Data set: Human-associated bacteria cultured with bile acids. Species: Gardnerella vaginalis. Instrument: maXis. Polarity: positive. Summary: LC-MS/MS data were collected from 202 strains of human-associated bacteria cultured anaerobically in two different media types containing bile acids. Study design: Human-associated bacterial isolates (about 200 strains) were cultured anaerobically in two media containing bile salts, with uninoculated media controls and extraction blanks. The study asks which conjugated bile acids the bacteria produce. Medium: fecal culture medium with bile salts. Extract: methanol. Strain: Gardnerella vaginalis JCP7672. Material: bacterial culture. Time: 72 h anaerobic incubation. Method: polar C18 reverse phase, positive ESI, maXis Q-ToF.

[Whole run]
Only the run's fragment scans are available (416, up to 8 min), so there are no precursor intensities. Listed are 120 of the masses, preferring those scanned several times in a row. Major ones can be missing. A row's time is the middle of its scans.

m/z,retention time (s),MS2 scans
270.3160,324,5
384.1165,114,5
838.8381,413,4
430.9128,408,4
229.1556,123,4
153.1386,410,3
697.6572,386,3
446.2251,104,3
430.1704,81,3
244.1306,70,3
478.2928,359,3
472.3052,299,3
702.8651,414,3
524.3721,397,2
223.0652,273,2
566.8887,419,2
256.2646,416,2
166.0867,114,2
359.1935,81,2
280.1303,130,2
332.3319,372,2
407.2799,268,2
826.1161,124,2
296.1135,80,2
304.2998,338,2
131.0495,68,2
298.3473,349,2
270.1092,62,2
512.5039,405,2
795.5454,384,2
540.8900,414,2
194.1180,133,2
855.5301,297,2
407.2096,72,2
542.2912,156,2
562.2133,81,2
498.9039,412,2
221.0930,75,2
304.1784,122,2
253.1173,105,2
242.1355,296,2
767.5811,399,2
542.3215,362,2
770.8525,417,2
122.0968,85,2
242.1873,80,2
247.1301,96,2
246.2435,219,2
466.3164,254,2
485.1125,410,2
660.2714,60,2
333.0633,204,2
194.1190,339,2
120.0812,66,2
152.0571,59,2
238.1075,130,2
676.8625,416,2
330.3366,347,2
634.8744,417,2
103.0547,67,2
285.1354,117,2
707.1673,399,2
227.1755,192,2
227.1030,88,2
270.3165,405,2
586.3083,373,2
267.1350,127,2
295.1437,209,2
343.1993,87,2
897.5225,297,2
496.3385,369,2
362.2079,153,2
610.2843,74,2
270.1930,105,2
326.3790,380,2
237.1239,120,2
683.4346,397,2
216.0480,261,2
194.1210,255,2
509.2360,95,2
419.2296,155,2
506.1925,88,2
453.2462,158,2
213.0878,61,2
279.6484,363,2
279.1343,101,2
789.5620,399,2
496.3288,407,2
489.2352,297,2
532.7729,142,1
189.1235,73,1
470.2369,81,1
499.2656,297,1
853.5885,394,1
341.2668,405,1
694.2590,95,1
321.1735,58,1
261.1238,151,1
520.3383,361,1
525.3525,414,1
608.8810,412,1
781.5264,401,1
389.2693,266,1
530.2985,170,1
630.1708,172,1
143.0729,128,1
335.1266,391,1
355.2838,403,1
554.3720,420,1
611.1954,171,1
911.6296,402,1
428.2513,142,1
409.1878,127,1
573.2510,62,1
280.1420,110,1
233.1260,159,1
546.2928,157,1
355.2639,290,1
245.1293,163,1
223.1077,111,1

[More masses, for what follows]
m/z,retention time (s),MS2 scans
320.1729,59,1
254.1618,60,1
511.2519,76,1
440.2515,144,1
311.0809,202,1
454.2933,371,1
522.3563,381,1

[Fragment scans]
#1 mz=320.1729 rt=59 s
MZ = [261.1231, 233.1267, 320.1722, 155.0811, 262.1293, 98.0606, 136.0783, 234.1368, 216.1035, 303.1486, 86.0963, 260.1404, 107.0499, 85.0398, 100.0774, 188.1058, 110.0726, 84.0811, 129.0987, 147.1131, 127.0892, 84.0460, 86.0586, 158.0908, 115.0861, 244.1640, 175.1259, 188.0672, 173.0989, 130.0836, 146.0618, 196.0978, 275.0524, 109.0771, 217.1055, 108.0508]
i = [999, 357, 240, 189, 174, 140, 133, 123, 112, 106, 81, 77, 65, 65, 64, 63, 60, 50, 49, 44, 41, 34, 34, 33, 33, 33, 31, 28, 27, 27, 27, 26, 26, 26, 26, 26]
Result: Tentatively N=C(N)NCCCC1NC(=O)C(Cc2ccc(O)cc2)NC1=O or a related isomer (C15H21N5O3, [M+H]+).
Annotated peaks: m/z 84.0811 C5H10N+ | m/z 85.0398 C3H5N2O+ | m/z 86.0963 C5H12N+ | m/z 98.0606 C5H8NO+ | m/z 107.0499 C7H7O+ | m/z 147.1131 C6H15N2O2+ | m/z 155.0811 C7H11N2O2+ | m/z 216.1035 C13H14NO2+ | m/z 233.1267 C11H15N5O+• | m/z 260.1404 C14H18N3O2+ (loss of CH4N2O) | m/z 261.1231 C14H17N2O3+ (loss of CH5N3) | m/z 320.1722 C15H22N5O3+ (precursor)

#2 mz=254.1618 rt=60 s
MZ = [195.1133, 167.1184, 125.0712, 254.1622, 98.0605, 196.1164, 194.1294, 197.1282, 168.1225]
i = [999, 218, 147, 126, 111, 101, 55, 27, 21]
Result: Tentatively Verpacamide A, NC(N)=NCCCC1NC(=O)C2CCCN2C1=O or a related isomer (C11H19N5O2, [M+H]+).
Annotated peaks: m/z 98.0605 C5H8NO+ | m/z 125.0712 C6H9N2O+ | m/z 167.1184 C9H15N2O+ (loss of C2H5N3O) | m/z 194.1294 C10H16N3O+ (loss of CH4N2O) | m/z 195.1133 C10H15N2O2+ (loss of CH5N3)

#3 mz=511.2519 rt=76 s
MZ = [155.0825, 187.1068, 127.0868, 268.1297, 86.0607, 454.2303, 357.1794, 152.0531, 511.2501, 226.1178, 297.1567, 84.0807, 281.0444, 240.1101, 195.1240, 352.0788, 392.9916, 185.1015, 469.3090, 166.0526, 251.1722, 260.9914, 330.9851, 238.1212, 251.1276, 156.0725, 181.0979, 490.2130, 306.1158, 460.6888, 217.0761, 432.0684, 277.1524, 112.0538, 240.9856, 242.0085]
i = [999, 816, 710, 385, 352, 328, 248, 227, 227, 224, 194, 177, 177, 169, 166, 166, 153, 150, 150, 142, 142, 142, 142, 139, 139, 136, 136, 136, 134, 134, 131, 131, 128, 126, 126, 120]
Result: Tentatively CC(NC(=O)C1CCCN1C(=O)CNC(=O)C1CC(O)CN1C(=O)C1CCCN1C(=O)CN)C(=O)O or a related isomer (C22H34N6O8, [M+H]+). A better scan would help confirm this.
Annotated peaks: m/z 84.0807 C5H10N+ | m/z 86.0607 C4H8NO+ | m/z 127.0868 C6H11N2O+ | m/z 155.0825 C7H11N2O2+ | m/z 166.0526 C11H6N2+• | m/z 181.0979 C9H13N2O2+ | m/z 217.0761 C15H9N2+ | m/z 240.1101 C9H14N5O3+ | m/z 251.1276 C14H19O4+ | m/z 251.1722 C9H23N4O4+ | m/z 268.1297 C12H18N3O4+ | m/z 277.1524 C10H21N4O5+ | m/z 281.0444 C16H9O5+ | m/z 352.0788 C14H14N3O8+ | m/z 454.2303 C20H32N5O7+ (loss of C2H3NO) | m/z 511.2501 C22H35N6O8+ (precursor)
Structure candidates for C22H34N6O8 [M+H]+, most likely first: CC(NC(=O)C1CCCN1C(=O)CNC(=O)C1CC(O)CN1C(=O)C1CCCN1C(=O)CN)C(=O)O 0.28 | something else 0.72

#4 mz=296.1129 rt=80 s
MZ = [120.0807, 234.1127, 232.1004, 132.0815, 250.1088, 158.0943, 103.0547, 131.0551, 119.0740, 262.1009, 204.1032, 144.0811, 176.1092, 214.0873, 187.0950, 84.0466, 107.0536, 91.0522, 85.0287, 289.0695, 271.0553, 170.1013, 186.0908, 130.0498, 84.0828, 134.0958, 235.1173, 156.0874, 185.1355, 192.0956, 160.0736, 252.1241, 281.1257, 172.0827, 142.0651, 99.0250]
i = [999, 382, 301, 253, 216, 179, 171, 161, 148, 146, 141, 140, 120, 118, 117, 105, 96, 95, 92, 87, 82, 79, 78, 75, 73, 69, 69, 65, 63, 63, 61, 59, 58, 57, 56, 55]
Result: [M+H]+ of C14H17NO6; best candidate, uncertain: 2-[[(1R)-1-carboxy-2-phenylethyl]amino]pentanedioic acid, O=C(O)CCC(NC(Cc1ccccc1)C(=O)O)C(=O)O.
Annotated peaks: m/z 85.0287 C4H5O2+ | m/z 103.0547 C8H7+ | m/z 119.0740 C8H9N+• | m/z 120.0807 C8H10N+ | m/z 130.0498 C5H8NO3+ | m/z 132.0815 C9H10N+ | m/z 134.0958 C9H12N+ | m/z 142.0651 C10H8N+ | m/z 144.0811 C10H10N+ | m/z 186.0908 C12H12NO+ | m/z 204.1032 C12H14NO2+ (loss of C2H4O4) | m/z 214.0873 C13H12NO2+ | m/z 234.1127 C13H16NO3+ (loss of CH2O3) | m/z 250.1088 C13H16NO4+ (loss of CH2O2) | m/z 252.1241 C13H18NO4+ (loss of CO2)
Structure candidates for C14H17NO6 [M+H]+, most likely first: 2-[[(1R)-1-carboxy-2-phenylethyl]amino]pentanedioic acid, O=C(O)CCC(NC(Cc1ccccc1)C(=O)O)C(=O)O 0.55 | something else 0.45

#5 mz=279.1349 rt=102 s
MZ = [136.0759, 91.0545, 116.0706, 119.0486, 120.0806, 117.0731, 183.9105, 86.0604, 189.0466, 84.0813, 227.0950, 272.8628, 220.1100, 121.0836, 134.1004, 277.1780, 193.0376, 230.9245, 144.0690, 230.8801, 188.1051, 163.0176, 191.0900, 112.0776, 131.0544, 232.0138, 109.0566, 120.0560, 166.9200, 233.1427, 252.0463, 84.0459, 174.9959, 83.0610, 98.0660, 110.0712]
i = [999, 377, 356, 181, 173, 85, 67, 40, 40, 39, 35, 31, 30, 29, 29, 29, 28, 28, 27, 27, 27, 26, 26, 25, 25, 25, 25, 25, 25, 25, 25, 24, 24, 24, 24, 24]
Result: tyrosyl-proline, NC(Cc1ccc(O)cc1)C(=O)N1CCCC1C(=O)O or a close isomer (C14H18N2O4, [M+H]+).
Annotated peaks: m/z 86.0604 C4H8NO+ | m/z 91.0545 C7H7+ | m/z 116.0706 C5H10NO2+ | m/z 119.0486 C8H7O+ | m/z 120.0806 C8H10N+ | m/z 136.0759 C8H10NO+

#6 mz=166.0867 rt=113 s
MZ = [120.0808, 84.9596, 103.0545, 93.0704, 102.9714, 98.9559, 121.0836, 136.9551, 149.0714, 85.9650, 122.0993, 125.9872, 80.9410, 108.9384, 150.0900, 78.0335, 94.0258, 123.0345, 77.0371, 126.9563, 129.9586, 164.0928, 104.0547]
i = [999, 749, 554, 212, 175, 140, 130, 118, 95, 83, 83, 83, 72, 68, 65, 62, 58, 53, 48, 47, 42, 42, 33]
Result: [M+H]+ of C9H11NO2, probably Phenylalanine, NC(Cc1ccccc1)C(=O)O. A better scan would help confirm this.
Annotated peaks: m/z 78.0335 C5H4N+ (loss of C4H8O2) | m/z 93.0704 C7H9+ (piece *Cc1ccccc1) | m/z 103.0545 C8H7+ (loss of CH5NO2) | m/z 120.0808 C8H10N+ phenylalanine immonium
Structure candidates for C9H11NO2 [M+H]+, most likely first: Phenylalanine, NC(Cc1ccccc1)C(=O)O 0.81 | something else 0.19

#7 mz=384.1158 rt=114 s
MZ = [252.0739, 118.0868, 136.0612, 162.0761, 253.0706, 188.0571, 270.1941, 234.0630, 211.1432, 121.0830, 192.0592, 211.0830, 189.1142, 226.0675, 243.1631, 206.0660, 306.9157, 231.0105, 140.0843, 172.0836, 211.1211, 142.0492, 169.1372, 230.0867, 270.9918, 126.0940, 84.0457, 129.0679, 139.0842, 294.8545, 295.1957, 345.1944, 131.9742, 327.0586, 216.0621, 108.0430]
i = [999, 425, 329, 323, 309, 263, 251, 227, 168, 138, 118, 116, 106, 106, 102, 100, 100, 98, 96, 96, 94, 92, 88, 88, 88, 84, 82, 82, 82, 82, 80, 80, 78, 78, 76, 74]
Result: [M+H]+ of C14H17N5O8, probably S-N6-succinyladenosine, O=C(O)CC(Nc1ncnc2c1ncn2C1OC(CO)C(O)C1O)C(=O)O.
Annotated peaks: m/z 118.0868 C5H12NO2+ | m/z 162.0761 C6H12NO4+ | m/z 172.0836 C5H10N5O2+ | m/z 188.0571 C8H6N5O+ | m/z 189.1142 C10H13N4+ | m/z 206.0660 C7H12NO6+ | m/z 216.0621 C7H10N3O5+ | m/z 226.0675 C5H12N3O7+ | m/z 234.0630 C9H8N5O3+ | m/z 252.0739 C9H10N5O4+ (piece *n1cnc2c(NC(CC(=O)O)C(=O)O)ncnc21) | m/z 327.0586 C11H11N4O8+ (loss of C3H7N)
Structure candidates for C14H17N5O8 [M+H]+, most likely first: S-N6-succinyladenosine, O=C(O)CC(Nc1ncnc2c1ncn2C1OC(CO)C(O)C1O)C(=O)O 0.87 | something else 0.13

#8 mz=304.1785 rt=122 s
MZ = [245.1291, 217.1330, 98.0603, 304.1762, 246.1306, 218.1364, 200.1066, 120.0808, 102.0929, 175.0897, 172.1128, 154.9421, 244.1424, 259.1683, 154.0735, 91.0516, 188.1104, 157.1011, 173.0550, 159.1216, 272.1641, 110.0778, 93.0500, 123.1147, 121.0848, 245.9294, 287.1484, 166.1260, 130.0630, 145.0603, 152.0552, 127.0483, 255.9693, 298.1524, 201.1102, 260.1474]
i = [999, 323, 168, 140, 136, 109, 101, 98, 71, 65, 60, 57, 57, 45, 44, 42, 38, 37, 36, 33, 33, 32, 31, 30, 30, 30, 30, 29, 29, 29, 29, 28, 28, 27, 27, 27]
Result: [M+H]+ of C15H21N5O2; probably N=C(N)NCCCC1NC(=O)C(Cc2ccccc2)NC1=O or a near isomer.
Annotated peaks: m/z 98.0603 C5H8NO+ | m/z 120.0808 C8H10N+ | m/z 154.0735 C5H8N5O+ | m/z 172.1128 C12H14N+ | m/z 200.1066 C13H14NO+ | m/z 245.1291 C14H17N2O2+ (loss of CH5N3) | m/z 304.1762 C15H22N5O2+ (precursor)

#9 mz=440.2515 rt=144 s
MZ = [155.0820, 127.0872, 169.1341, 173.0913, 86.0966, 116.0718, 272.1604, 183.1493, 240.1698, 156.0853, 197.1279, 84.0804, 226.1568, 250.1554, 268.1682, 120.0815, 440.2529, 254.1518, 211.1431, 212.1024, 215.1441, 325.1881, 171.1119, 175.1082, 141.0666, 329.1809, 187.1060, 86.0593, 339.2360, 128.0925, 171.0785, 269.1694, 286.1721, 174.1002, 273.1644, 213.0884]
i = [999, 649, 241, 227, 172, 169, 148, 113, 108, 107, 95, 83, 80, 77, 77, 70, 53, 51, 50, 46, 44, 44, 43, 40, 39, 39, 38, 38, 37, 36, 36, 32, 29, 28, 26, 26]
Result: Tentatively CC(C)CC(NC(=O)C1CCCN1C(=O)CN)C(=O)NCC(=O)N1CCCC1C(=O)O or a related isomer (C20H33N5O6, [M+H]+).
Annotated peaks: m/z 84.0804 C5H10N+ | m/z 86.0966 C5H12N+ | m/z 116.0718 C5H10NO2+ | m/z 120.0815 C8H10N+ | m/z 127.0872 C6H11N2O+ | m/z 155.0820 C7H11N2O2+ | m/z 169.1341 C9H17N2O+ | m/z 175.1082 C7H15N2O3+ | m/z 183.1493 C10H19N2O+ | m/z 212.1024 C9H14N3O3+ | m/z 215.1441 C15H19O+ | m/z 250.1554 C13H20N3O2+ | m/z 272.1604 C12H22N3O4+ | m/z 325.1881 C15H25N4O4+ | m/z 440.2529 C20H34N5O6+ (precursor)
Structure candidates for C20H33N5O6 [M+H]+, most likely first: CC(C)CC(NC(=O)C1CCCN1C(=O)CN)C(=O)NCC(=O)N1CCCC1C(=O)O 0.39 | CCC(C)C(NC(=O)C1CCCN1C(=O)CN)C(=O)NCC(=O)N1CCCC1C(=O)O 0.15 | something else 0.46

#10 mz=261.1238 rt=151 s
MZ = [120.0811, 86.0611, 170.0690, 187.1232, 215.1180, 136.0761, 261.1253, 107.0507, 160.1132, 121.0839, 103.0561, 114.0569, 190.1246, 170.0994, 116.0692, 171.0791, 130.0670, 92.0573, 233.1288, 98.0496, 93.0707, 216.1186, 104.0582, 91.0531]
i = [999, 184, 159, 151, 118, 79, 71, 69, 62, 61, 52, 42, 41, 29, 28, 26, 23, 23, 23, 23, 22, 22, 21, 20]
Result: Tentative: cyclo(-L-Phe-D-6-Hyp) (C14H16N2O3, [M+H]+), C1(=O)NC(Cc2ccccc2)C(=O)N2CCCC12O, or a close isomer. Alternative with the same formula: cyclo(Phe-4-Hyp) (O=C1NC(Cc2ccccc2)C(=O)N2CC(O)CC12).
Annotated peaks: m/z 86.0611 C4H8NO+ | m/z 93.0707 C7H9+ | m/z 120.0811 C8H10N+ | m/z 160.1132 C11H14N+ | m/z 187.1232 C12H15N2+ (loss of C2H2O3) | m/z 215.1180 C13H15N2O+ (loss of CH2O2) | m/z 261.1253 C14H17N2O3+ (precursor)

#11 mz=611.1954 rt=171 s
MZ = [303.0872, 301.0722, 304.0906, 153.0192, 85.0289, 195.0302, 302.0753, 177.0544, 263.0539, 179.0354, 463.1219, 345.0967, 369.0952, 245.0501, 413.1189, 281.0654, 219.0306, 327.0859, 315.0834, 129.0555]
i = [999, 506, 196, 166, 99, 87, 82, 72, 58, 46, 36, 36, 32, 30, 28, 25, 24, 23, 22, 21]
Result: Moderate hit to Hesperidin, COc1ccc(C2CC(=O)c3c(O)cc(OC4OC(COC5OC(C)C(O)C(O)C5O)C(O)C(O)C4O)cc3O2)cc1O; C28H34O15 as [M+H]+. The formula is firmer than the structure. The spectrum does not separate it from Neohesperidin (COc1ccc(C2CC(=O)c3c(O)cc(OC4OC(CO)C(O)C(O)C4OC4OC(C)C(O)C(O)C4O)cc3O2)cc1O).
Annotated peaks: m/z 85.0289 C4H5O2+ | m/z 129.0555 C6H9O3+ | m/z 153.0192 C7H5O4+ | m/z 177.0544 C10H9O3+ | m/z 179.0354 C9H7O4+ | m/z 195.0302 C9H7O5+ | m/z 219.0306 C11H7O5+ | m/z 245.0501 C6H13O10+ | m/z 281.0654 C13H13O7+ | m/z 301.0722 C16H13O6+ | m/z 303.0872 C16H15O6+ | m/z 327.0859 C18H15O6+ | m/z 345.0967 C18H17O7+

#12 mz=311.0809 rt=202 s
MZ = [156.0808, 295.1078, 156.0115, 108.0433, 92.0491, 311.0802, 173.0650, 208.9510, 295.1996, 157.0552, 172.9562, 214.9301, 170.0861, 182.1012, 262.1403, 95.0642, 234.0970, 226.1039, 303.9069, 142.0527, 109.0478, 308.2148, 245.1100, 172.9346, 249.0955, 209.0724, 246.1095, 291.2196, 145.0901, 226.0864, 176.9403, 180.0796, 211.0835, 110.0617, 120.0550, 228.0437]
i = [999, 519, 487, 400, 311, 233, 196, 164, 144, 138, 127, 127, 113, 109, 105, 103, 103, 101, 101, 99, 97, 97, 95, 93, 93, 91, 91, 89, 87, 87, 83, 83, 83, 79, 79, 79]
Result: [M+H]+ of C12H14N4O4S; best candidate, uncertain: Sulfadimethoxine, COc1cc(NS(=O)(=O)c2ccc(N)cc2)nc(OC)n1.
Annotated peaks: m/z 92.0491 C6H6N+ | m/z 108.0433 C4H4N4+• | m/z 120.0550 C6H6N3+ | m/z 156.0115 C6H6NO2S+ | m/z 156.0808 C11H10N+ | m/z 157.0552 C5H9N4S+ | m/z 211.0835 C8H11N4O3+ (loss of C4H4OS) | m/z 228.0437 C8H10N3O3S+ (loss of C4H5NO) | m/z 311.0802 C12H15N4O4S+ (precursor)
Structure candidates for C12H14N4O4S [M+H]+, most likely first: Sulfadimethoxine, COc1cc(NS(=O)(=O)c2ccc(N)cc2)nc(OC)n1 0.56 | Sulfadoxine, COc1ncnc(NS(=O)(=O)c2ccc(N)cc2)c1OC 0.09 | sulphamoprine, COc1cc(OC)nc(NS(=O)(=O)c2ccc(N)cc2)n1 0.05 | COc1cc(NS(=O)(=O)c2ccc(N)cc2)nc(CO)n1 (in silico) 0.03 | Nc1ccc(S(=O)(=O)Nc2ccn(CCO)c(=O)n2)cc1 (in silico) 0.03 | something else 0.24

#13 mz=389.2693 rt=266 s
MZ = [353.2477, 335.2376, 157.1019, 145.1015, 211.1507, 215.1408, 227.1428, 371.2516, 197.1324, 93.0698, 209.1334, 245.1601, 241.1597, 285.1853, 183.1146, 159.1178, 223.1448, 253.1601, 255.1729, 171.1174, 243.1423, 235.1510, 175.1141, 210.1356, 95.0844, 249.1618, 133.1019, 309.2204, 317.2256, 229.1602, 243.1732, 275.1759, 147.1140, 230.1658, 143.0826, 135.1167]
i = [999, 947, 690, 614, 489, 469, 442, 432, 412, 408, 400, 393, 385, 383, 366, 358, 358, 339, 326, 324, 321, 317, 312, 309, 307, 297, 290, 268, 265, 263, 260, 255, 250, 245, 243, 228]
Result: Tentatively 7-Ketodeoxycholic acid, CC(CCC(=O)O)C1CCC2C3C(=O)CC4CC(O)CCC4(C)C3CC(O)C12C or a related isomer (C24H38O5, [M+H-H2O]+).

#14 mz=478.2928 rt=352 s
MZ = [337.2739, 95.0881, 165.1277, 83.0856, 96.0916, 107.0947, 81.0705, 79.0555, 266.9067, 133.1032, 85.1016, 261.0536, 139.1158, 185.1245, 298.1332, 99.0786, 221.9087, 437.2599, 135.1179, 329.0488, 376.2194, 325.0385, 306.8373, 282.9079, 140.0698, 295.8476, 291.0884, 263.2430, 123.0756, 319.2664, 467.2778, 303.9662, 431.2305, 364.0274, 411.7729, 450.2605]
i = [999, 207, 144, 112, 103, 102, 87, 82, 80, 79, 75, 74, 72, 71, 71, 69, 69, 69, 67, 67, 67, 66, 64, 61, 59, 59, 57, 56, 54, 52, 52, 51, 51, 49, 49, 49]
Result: lysophosphatidylethanolamine; LPE 18:2; C23H44NO7P; [M+H]+.
Annotated peaks: m/z 81.0705 C6H9+ | m/z 83.0856 C6H11+ | m/z 85.1016 C6H13+ | m/z 135.1179 C10H15+ | m/z 165.1277 C11H17O+ | m/z 261.0536 C10H14O6P+ | m/z 337.2739 C21H37O3+ | m/z 450.2605 C21H41NO7P+ (loss of C2H4)

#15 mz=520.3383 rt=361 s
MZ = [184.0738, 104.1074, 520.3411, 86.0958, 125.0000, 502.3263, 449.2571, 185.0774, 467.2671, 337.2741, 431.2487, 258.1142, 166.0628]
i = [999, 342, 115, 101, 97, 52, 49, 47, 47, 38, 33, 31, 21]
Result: [M+H]+ of LPC 18:2, C26H50NO7P (rule-based lipid annotation).
Annotated peaks: m/z 86.0958 C5H12N+ | m/z 104.1074 C5H14NO+ | m/z 125.0000 C2H6O4P+ | m/z 184.0738 C5H15NO4P+ | m/z 520.3411 C26H51NO7P+ (precursor)

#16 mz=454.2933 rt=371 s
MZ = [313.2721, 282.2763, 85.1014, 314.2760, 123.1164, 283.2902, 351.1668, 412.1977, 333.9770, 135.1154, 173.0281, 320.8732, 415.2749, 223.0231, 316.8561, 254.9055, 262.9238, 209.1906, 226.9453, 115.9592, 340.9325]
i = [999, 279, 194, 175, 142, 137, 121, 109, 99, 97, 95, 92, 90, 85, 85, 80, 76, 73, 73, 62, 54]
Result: LPE 16:0, C21H44NO7P, [M+H]+; lysophosphatidylethanolamine by its class-specific fragments.
Annotated peaks: m/z 85.1014 C6H13+ | m/z 123.1164 C9H15+ | m/z 209.1906 C14H25O+

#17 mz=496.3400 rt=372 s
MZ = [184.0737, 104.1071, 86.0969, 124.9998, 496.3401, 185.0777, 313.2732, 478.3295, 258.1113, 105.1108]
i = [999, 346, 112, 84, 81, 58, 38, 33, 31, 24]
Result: Fragments are those of a lysophosphatidylcholine. Mass fits LPC 16:0, C24H50NO7P, as [M+H]+.
Annotated peaks: m/z 86.0969 C5H12N+ | m/z 104.1071 C5H14NO+ | m/z 124.9998 C2H6O4P+ | m/z 184.0737 C5H15NO4P+ | m/z 496.3401 C24H51NO7P+ (precursor)

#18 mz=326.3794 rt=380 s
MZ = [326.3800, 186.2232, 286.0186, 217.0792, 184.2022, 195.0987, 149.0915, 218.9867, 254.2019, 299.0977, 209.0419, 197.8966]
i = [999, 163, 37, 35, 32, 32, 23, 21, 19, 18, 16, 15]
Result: Tentatively Didecyl-dimethylammonium, CCCCCCCCCC[N+](C)(C)CCCCCCCCCC or a related isomer (C22H48N, [M]+).

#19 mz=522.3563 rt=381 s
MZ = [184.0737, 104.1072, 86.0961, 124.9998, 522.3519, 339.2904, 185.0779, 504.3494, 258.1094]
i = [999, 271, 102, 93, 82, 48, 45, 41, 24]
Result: lysophosphatidylcholine; LPC 18:1; C26H52NO7P; [M+H]+.
Annotated peaks: m/z 86.0961 C5H12N+ | m/z 104.1072 C5H14NO+ | m/z 124.9998 C2H6O4P+ | m/z 184.0737 C5H15NO4P+ | m/z 339.2904 C21H39O3+ | m/z 522.3519 C26H53NO7P+ (precursor)

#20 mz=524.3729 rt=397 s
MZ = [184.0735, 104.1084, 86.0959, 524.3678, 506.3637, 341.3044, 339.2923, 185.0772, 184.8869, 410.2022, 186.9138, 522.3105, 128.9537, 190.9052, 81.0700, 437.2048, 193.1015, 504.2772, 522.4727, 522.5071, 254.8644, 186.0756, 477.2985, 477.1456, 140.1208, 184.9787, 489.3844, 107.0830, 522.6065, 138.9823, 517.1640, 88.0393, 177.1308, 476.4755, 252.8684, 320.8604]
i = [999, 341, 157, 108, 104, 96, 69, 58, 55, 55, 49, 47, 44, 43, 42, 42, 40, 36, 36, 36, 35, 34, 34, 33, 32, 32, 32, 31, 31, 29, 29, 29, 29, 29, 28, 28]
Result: Lipid: LPC 18:0 (C26H54NO7P, [M+H]+).
Annotated peaks: m/z 81.0700 C6H9+ | m/z 86.0959 C5H12N+ | m/z 184.0735 C5H15NO4P+ | m/z 341.3044 C21H41O3+ | m/z 506.3637 C26H53NO6P+ (loss of H2O) | m/z 524.3678 C26H55NO7P+ (precursor)

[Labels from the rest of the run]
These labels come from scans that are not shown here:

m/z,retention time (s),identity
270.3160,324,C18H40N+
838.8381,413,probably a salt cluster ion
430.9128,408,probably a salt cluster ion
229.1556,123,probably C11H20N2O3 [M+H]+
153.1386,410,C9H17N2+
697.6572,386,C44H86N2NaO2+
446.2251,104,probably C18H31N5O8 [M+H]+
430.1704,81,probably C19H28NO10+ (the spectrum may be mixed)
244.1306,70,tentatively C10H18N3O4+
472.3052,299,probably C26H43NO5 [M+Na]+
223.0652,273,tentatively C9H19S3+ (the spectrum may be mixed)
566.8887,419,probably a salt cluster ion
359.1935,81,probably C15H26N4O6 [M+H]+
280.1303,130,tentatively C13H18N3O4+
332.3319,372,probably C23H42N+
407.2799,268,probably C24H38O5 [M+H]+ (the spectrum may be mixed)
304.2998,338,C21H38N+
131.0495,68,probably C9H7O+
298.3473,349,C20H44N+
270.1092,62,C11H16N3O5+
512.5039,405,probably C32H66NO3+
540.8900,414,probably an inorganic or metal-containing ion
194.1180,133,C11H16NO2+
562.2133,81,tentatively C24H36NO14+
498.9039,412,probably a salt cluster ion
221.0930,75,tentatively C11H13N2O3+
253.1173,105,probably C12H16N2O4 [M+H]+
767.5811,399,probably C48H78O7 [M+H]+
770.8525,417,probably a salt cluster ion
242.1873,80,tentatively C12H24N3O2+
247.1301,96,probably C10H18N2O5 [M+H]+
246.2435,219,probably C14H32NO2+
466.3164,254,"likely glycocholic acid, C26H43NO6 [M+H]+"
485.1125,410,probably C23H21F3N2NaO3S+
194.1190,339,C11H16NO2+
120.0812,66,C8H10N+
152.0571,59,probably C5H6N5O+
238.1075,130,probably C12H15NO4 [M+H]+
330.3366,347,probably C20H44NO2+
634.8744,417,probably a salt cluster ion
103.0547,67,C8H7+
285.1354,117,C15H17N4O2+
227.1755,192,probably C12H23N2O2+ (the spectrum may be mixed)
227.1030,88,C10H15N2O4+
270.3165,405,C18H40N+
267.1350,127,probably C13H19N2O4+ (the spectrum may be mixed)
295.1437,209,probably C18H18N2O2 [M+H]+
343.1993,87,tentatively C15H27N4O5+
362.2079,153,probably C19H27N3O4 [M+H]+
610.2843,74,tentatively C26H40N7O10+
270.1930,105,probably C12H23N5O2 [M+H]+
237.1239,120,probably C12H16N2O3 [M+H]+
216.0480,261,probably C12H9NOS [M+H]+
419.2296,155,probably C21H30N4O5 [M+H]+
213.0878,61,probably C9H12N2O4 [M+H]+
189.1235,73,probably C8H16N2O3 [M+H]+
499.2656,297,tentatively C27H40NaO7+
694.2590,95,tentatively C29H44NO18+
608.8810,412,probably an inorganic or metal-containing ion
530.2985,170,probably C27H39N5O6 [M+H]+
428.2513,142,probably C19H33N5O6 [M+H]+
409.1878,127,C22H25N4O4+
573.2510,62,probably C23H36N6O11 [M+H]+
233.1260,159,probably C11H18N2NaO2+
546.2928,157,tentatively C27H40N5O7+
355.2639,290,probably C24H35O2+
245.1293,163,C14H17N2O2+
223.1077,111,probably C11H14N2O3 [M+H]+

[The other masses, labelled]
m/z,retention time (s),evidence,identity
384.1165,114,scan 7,"likely S-N6-succinyladenosine, C14H17N5O8 [M+H]+"
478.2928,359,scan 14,"LPE 18:2, C23H44NO7P [M+H]+"
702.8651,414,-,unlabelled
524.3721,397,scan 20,"LPC 18:0, C26H54NO7P [M+H]+"
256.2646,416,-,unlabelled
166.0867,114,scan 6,"likely Phenylalanine, C9H11NO2 [M+H]+"
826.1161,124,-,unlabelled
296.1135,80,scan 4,"tentatively 2-[[(1R)-1-carboxy-2-phenylethyl]amino]pentanedioic acid, C14H17NO6 [M+H]+"
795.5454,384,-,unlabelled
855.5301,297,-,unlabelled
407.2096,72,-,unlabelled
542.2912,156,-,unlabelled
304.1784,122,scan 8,"likely N=C(N)NCCCC1NC(=O)C(Cc2ccccc2)NC1=O or an isomer, C15H21N5O2 [M+H]+"
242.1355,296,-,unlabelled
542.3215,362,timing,probably [M+Na]+ of the molecule that gives 520.3383 (LPC 18:2)
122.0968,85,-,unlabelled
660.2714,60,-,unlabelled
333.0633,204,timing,"probably [M+Na]+ of the molecule that gives 311.0809 (tentatively Sulfadimethoxine), often an added standard"
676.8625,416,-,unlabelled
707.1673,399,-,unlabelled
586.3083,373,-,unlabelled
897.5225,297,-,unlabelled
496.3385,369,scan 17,"LPC 16:0, C24H50NO7P [M+H]+"
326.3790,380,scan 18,"tentatively Didecyl-dimethylammonium or an isomer, C22H48N [M]+, usually a lab contaminant"
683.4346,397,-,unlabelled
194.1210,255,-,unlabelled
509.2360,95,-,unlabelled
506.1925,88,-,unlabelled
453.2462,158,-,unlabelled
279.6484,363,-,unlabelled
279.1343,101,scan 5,"tyrosyl-proline or an isomer, C14H18N2O4 [M+H]+"
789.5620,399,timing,probably [M+Na]+ of the molecule that gives 767.5811 (C48H78O7)
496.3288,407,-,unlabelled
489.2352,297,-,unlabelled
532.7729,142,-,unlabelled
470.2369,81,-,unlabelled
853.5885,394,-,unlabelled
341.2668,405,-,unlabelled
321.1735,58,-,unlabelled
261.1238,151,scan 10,"tentatively cyclo(-L-Phe-D-6-Hyp) or an isomer, C14H16N2O3 [M+H]+"
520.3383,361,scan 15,"LPC 18:2, C26H50NO7P [M+H]+"
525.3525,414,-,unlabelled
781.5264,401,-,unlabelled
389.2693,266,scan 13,"tentatively 7-Ketodeoxycholic acid or an isomer, C24H38O5 [M+H-H2O]+"
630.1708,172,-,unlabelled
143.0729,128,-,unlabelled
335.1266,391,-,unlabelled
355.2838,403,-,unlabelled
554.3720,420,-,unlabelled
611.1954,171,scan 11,"tentatively Hesperidin or an isomer, C28H34O15 [M+H]+"
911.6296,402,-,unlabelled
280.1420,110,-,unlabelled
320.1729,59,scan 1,"tentatively N=C(N)NCCCC1NC(=O)C(Cc2ccc(O)cc2)NC1=O or an isomer, C15H21N5O3 [M+H]+"
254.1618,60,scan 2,"tentatively Verpacamide A or an isomer, C11H19N5O2 [M+H]+"
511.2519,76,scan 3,"tentatively CC(NC(=O)C1CCCN1C(=O)CNC(=O)C1CC(O)CN1C(=O)C1CCCN1C(=O)CN)C(=O)O or an isomer, C22H34N6O8 [M+H]+"
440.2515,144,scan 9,"tentatively CC(C)CC(NC(=O)C1CCCN1C(=O)CN)C(=O)NCC(=O)N1CCCC1C(=O)O or an isomer, C20H33N5O6 [M+H]+"
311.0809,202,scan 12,"tentatively Sulfadimethoxine, C12H14N4O4S [M+H]+, often an added standard"
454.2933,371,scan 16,"LPE 16:0, C21H44NO7P [M+H]+"
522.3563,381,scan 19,"LPC 18:1, C26H52NO7P [M+H]+"

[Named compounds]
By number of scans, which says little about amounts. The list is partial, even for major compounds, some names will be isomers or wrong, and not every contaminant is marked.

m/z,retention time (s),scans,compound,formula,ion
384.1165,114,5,likely S-N6-succinyladenosine,C14H17N5O8,[M+H]+
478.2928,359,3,LPE 18:2,C23H44NO7P,[M+H]+
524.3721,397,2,LPC 18:0,C26H54NO7P,[M+H]+
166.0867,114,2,likely Phenylalanine,C9H11NO2,[M+H]+
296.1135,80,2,tentatively 2-[[(1R)-1-carboxy-2-phenylethyl]amino]pentanedioic acid,C14H17NO6,[M+H]+
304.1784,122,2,likely N=C(N)NCCCC1NC(=O)C(Cc2ccccc2)NC1=O or an isomer,C15H21N5O2,[M+H]+
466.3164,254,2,likely glycocholic acid,C26H43NO6,[M+H]+
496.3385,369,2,LPC 16:0,C24H50NO7P,[M+H]+
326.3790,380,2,"tentatively Didecyl-dimethylammonium or an isomer, usually a lab contaminant",C22H48N,[M]+
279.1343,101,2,tyrosyl-proline or an isomer,C14H18N2O4,[M+H]+
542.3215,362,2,LPC 18:2,C26H50NO7P,probably [M+Na]+
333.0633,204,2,"tentatively Sulfadimethoxine, often an added standard",C12H14N4O4S,probably [M+Na]+
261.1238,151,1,tentatively cyclo(-L-Phe-D-6-Hyp) or an isomer,C14H16N2O3,[M+H]+
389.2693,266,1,tentatively 7-Ketodeoxycholic acid or an isomer,C24H38O5,[M+H-H2O]+
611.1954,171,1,tentatively Hesperidin or an isomer,C28H34O15,[M+H]+
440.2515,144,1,tentatively CC(C)CC(NC(=O)C1CCCN1C(=O)CN)C(=O)NCC(=O)N1CCCC1C(=O)O or an isomer,C20H33N5O6,[M+H]+
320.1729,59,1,tentatively N=C(N)NCCCC1NC(=O)C(Cc2ccc(O)cc2)NC1=O or an isomer,C15H21N5O3,[M+H]+
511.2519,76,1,tentatively CC(NC(=O)C1CCCN1C(=O)CNC(=O)C1CC(O)CN1C(=O)C1CCCN1C(=O)CN)C(=O)O or an isomer,C22H34N6O8,[M+H]+
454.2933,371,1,LPE 16:0,C21H44NO7P,[M+H]+
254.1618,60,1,tentatively Verpacamide A or an isomer,C11H19N5O2,[M+H]+
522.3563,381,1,LPC 18:1,C26H52NO7P,[M+H]+